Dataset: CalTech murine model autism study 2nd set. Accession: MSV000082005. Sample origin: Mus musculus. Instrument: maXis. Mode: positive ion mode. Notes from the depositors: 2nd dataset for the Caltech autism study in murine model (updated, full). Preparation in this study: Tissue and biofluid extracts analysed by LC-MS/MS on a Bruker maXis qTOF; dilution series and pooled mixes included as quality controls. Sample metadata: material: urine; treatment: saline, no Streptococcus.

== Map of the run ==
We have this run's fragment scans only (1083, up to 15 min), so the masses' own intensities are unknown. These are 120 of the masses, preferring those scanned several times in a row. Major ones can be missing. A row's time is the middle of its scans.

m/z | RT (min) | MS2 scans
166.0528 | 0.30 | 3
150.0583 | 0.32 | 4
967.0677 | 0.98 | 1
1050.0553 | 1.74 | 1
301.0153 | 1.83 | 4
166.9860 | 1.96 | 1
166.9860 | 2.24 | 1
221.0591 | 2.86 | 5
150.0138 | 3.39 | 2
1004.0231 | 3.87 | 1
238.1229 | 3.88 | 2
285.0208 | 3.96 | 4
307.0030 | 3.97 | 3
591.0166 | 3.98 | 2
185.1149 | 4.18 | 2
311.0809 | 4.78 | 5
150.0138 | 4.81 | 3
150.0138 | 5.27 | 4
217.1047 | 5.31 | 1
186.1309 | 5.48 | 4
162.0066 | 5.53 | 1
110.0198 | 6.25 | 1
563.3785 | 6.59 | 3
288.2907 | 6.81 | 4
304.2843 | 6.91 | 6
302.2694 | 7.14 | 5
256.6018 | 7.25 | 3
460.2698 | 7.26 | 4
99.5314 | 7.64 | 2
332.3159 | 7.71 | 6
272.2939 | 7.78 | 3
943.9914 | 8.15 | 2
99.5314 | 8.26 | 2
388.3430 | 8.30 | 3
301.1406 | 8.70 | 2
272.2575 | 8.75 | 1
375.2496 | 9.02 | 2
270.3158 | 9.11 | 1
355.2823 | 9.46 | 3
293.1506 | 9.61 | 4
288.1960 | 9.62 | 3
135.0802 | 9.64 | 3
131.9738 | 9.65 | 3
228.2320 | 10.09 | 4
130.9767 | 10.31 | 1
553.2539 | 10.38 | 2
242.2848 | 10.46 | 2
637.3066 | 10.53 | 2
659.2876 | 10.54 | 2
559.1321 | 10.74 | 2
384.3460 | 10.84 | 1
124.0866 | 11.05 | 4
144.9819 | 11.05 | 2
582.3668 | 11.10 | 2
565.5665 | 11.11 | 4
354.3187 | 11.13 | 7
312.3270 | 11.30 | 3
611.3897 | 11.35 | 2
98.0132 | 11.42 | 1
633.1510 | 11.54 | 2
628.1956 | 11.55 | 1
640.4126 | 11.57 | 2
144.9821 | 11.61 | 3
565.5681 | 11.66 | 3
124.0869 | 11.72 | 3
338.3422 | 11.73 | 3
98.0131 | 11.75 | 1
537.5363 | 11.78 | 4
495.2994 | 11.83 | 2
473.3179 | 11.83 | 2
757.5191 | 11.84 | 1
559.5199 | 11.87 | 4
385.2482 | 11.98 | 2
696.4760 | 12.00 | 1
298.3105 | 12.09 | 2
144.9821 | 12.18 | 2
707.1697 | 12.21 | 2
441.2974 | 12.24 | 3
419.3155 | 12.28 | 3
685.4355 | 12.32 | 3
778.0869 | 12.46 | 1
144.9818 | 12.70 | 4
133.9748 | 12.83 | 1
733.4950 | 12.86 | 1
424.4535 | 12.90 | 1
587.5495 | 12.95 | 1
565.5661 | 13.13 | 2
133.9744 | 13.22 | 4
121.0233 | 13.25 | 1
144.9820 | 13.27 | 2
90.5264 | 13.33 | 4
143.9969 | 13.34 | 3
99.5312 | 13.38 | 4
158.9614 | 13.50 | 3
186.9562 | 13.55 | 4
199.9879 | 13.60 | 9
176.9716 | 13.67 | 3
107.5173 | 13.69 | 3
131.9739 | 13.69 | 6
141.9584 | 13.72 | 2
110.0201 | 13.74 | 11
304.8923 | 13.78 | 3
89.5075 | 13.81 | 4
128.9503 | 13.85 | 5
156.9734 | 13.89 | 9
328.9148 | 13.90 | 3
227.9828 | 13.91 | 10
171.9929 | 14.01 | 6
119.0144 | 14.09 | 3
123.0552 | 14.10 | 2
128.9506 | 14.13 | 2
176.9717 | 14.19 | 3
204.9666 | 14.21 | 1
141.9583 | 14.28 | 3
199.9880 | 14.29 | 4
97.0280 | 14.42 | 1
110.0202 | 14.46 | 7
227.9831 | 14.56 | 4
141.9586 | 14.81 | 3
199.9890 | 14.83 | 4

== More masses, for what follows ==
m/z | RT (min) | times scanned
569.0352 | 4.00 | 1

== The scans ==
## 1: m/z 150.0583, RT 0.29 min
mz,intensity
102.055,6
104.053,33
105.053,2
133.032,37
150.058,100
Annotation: C5H11NO2S, seen as [M+H]+; assigned to Methionine, CSCCC(N)C(=O)O. Confidence 0.91. Likely class: Carboxylic acids and derivatives.
Chance of each structure for C5H11NO2S [M+H]+: Methionine, CSCCC(N)C(=O)O, p=91%; other, p=9%
Peak assignments: 102.055 C4H8NO2+ (loss of CH4S); 104.053 C4H10NS+ (loss of CH2O2); 133.032 C5H9O2S+ (loss of NH3); 150.058 C5H12NO2S+ (precursor)

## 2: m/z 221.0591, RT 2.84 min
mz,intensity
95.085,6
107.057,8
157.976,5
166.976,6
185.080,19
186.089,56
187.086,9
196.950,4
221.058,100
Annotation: Ion C10H10ClN4+, likely [M+H]+ of C10H9ClN4; structure open. A better scan would help confirm this. Confidence 0.87.
Peak assignments: 186.089 C10H10N4+•; 221.058 C10H10ClN4+ (precursor)

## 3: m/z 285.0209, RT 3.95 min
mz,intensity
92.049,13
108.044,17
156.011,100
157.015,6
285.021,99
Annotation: Putatively Sulfachloropyridazine (C10H9ClN4O2S, [M+H]+): c1cc(Cl)nnc1NS(=O)(=O)c1ccc(N)cc1 The spectrum does not separate it from Sulfaclozine (Nc1ccc(S(=O)(=O)Nc2cncc(Cl)n2)cc1).
Peak assignments: 92.049 C6H6N+; 108.044 C6H6NO+; 156.011 C6H6NO2S+; 285.021 C10H10ClN4O2S+ (precursor)

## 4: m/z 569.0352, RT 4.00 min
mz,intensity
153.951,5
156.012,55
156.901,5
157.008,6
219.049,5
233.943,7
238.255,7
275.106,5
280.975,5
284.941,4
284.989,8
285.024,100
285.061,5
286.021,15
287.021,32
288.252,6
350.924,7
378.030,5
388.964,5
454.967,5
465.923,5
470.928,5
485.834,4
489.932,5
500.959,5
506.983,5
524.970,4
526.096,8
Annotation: Elutes with scan 3, and the two masses fit one molecule, C10H9ClN4O2S, as [M+H]+ there and [2M+H]+ here. From this scan alone: Tentatively Sulfaclozine, Nc1ccc(S(=O)(=O)Nc2cncc(Cl)n2)cc1 or a related isomer (C10H9ClN4O2S, [2M+H]+). This ion alone may not settle the call. Confidence 0.64.
Peak assignments: 156.012 C6H6NO2S+; 470.928 C13H5Cl2N8O4S2+ (loss of C7H14); 524.970 C17H11Cl2N8O4S2+ (loss of C3H8)

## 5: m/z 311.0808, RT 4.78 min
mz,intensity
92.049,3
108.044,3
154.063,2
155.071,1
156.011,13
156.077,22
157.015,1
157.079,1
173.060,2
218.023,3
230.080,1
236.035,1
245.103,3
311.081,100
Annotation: C12H14N4O4S, seen as [M+H]+. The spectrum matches Sulfadimethoxine, COc1cc(NS(=O)(=O)c2ccc(N)cc2)nc(OC)n1 (MSI level 2). Could also be Sulfadoxine (COc1ncnc(NS(=O)(=O)c2ccc(N)cc2)c1OC). (Benzene and substituted derivatives).
Peak assignments: 92.049 C6H6N+; 108.044 C6H6NO+; 155.071 C8H11O3+; 156.011 C6H6NO2S+; 156.077 C6H10N3O2+; 218.023 C6H8N3O4S+ (loss of C6H7N); 245.103 C12H13N4O2+ (loss of H2O2S); 311.081 C12H15N4O4S+ (precursor)

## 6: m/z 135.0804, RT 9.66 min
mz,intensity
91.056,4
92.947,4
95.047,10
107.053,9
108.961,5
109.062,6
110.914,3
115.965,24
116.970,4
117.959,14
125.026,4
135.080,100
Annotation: Ion C9H11O+, likely [M+H]+ of C9H10O; structure open.

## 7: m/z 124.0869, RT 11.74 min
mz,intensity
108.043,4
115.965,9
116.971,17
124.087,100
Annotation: Ion C6H10N3+, likely [M+H]+ of C6H9N3; structure open.

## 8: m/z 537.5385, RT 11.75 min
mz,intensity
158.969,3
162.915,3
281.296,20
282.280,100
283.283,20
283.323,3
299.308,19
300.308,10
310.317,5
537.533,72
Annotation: Ion C34H69N2O2+, likely [M+H]+ of C34H68N2O2; structure open. Confidence 0.95. Likely class: Fatty Acyls.
Chance of each structure for C34H68N2O2 [M+H]+: N-[2-(hexadecanoylamino)ethyl]hexadecanamide, CCCCCCCCCCCCCCCC(=O)NCCNC(=O)CCCCCCCCCCCCCCC, p=56%; other, p=44%
Peak assignments: 281.296 C18H37N2+; 282.280 C18H36NO+; 299.308 C18H39N2O+; 537.533 C34H69N2O2+ (precursor)

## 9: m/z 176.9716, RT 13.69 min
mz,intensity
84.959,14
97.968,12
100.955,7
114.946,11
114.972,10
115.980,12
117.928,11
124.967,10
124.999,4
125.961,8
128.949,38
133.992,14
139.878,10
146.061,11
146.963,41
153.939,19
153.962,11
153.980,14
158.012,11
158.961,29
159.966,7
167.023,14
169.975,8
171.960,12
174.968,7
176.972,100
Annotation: Ion CH7O6P2+, likely [M+H]+ of CH6O6P2; structure open.

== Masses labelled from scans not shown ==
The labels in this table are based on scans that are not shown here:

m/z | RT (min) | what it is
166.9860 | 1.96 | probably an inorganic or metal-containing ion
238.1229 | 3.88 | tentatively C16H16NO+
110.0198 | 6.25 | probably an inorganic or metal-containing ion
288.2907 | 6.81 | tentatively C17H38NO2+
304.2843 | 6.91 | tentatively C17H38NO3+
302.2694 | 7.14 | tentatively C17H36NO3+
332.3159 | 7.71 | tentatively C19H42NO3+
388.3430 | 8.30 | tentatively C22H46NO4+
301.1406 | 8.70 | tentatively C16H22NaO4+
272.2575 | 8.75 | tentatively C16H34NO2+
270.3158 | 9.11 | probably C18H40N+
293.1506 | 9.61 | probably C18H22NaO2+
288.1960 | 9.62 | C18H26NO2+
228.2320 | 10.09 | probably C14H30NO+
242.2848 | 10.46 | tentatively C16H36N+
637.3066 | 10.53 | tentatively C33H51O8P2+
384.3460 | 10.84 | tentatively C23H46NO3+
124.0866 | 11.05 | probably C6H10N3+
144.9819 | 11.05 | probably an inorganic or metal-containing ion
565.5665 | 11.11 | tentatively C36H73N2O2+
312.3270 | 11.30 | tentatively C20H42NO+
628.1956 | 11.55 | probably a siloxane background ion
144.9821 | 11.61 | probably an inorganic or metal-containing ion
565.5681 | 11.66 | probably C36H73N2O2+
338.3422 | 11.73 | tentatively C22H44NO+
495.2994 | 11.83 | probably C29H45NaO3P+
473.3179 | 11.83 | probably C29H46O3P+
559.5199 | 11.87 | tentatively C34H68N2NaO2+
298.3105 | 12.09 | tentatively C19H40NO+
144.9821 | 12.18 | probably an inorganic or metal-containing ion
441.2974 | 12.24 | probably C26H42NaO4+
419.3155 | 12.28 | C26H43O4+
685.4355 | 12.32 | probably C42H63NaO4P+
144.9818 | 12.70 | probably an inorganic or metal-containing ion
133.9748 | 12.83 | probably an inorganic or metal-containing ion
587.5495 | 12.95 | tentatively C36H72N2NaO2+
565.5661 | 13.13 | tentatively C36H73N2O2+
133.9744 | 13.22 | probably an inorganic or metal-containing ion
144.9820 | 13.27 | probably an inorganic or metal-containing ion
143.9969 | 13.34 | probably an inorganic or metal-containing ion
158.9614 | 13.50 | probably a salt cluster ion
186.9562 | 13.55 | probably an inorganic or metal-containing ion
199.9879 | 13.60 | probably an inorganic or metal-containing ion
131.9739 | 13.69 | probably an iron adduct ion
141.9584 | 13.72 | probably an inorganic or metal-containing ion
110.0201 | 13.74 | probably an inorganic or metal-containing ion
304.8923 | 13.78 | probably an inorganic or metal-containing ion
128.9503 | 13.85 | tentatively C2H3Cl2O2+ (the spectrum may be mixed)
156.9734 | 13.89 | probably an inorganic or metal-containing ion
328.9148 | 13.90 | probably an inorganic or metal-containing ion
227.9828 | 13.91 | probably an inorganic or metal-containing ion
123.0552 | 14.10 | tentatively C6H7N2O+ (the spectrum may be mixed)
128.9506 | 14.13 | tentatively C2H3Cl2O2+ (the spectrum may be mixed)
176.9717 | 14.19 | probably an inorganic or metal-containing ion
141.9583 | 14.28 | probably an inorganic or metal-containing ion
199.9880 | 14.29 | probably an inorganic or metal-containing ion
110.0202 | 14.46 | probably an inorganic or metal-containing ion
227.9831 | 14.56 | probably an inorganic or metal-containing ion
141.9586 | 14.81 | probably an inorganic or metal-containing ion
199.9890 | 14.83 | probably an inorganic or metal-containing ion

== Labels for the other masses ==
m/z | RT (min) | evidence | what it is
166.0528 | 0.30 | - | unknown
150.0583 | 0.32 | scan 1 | Methionine, C5H11NO2S [M+H]+
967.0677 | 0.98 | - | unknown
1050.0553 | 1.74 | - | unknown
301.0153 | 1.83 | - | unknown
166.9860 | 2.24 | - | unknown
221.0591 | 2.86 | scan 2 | probably C10H9ClN4 [M+H]+
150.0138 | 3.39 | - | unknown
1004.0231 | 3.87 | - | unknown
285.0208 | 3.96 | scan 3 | putatively Sulfachloropyridazine or an isomer, C10H9ClN4O2S [M+H]+, often an added standard
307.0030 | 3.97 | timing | probably [M+Na]+ of the molecule that gives 285.0208 (putatively Sulfachloropyridazine or an isomer), often an added standard
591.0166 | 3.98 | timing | probably [2M+Na]+ of the molecule that gives 285.0208 (putatively Sulfachloropyridazine or an isomer), often an added standard
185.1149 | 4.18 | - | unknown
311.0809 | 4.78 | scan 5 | putatively Sulfadimethoxine or an isomer, C12H14N4O4S [M+H]+, often an added standard
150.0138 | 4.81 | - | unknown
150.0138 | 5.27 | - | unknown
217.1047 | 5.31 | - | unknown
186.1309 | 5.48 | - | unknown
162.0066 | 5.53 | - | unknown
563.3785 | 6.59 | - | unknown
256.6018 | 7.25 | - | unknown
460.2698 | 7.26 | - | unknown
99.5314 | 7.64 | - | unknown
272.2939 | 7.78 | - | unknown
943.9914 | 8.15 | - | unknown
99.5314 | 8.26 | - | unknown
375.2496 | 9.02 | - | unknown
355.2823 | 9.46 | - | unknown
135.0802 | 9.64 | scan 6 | probably C9H10O [M+H]+
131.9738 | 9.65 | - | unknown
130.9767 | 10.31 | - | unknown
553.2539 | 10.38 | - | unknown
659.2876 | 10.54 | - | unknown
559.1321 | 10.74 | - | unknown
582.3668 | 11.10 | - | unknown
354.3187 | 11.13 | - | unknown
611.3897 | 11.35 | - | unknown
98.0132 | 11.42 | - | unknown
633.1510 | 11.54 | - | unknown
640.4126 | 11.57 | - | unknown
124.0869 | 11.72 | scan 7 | probably C6H9N3 [M+H]+
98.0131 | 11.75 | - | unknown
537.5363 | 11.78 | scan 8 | probably C34H68N2O2 [M+H]+
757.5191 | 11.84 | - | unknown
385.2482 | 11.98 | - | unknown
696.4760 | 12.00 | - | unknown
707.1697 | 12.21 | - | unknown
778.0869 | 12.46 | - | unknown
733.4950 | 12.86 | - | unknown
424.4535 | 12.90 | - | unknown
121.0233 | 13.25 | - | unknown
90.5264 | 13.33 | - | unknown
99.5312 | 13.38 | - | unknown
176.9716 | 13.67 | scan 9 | probably CH6O6P2 [M+H]+
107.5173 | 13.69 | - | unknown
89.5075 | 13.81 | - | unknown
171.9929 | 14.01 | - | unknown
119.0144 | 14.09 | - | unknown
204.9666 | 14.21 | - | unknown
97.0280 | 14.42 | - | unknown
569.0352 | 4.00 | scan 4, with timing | tentatively Sulfaclozine or an isomer, C10H9ClN4O2S [2M+H]+, often an added standard, though it may just be [2M+H]+ of the molecule that gives 285.0208 (putatively Sulfachloropyridazine or an isomer), often an added standard

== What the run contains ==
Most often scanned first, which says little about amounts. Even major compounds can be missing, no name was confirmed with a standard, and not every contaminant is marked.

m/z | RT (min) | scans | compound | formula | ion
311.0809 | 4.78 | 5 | putatively Sulfadimethoxine or an isomer, often an added standard | C12H14N4O4S | [M+H]+
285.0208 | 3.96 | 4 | putatively Sulfachloropyridazine or an isomer, often an added standard | C10H9ClN4O2S | [M+H]+
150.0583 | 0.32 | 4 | Methionine | C5H11NO2S | [M+H]+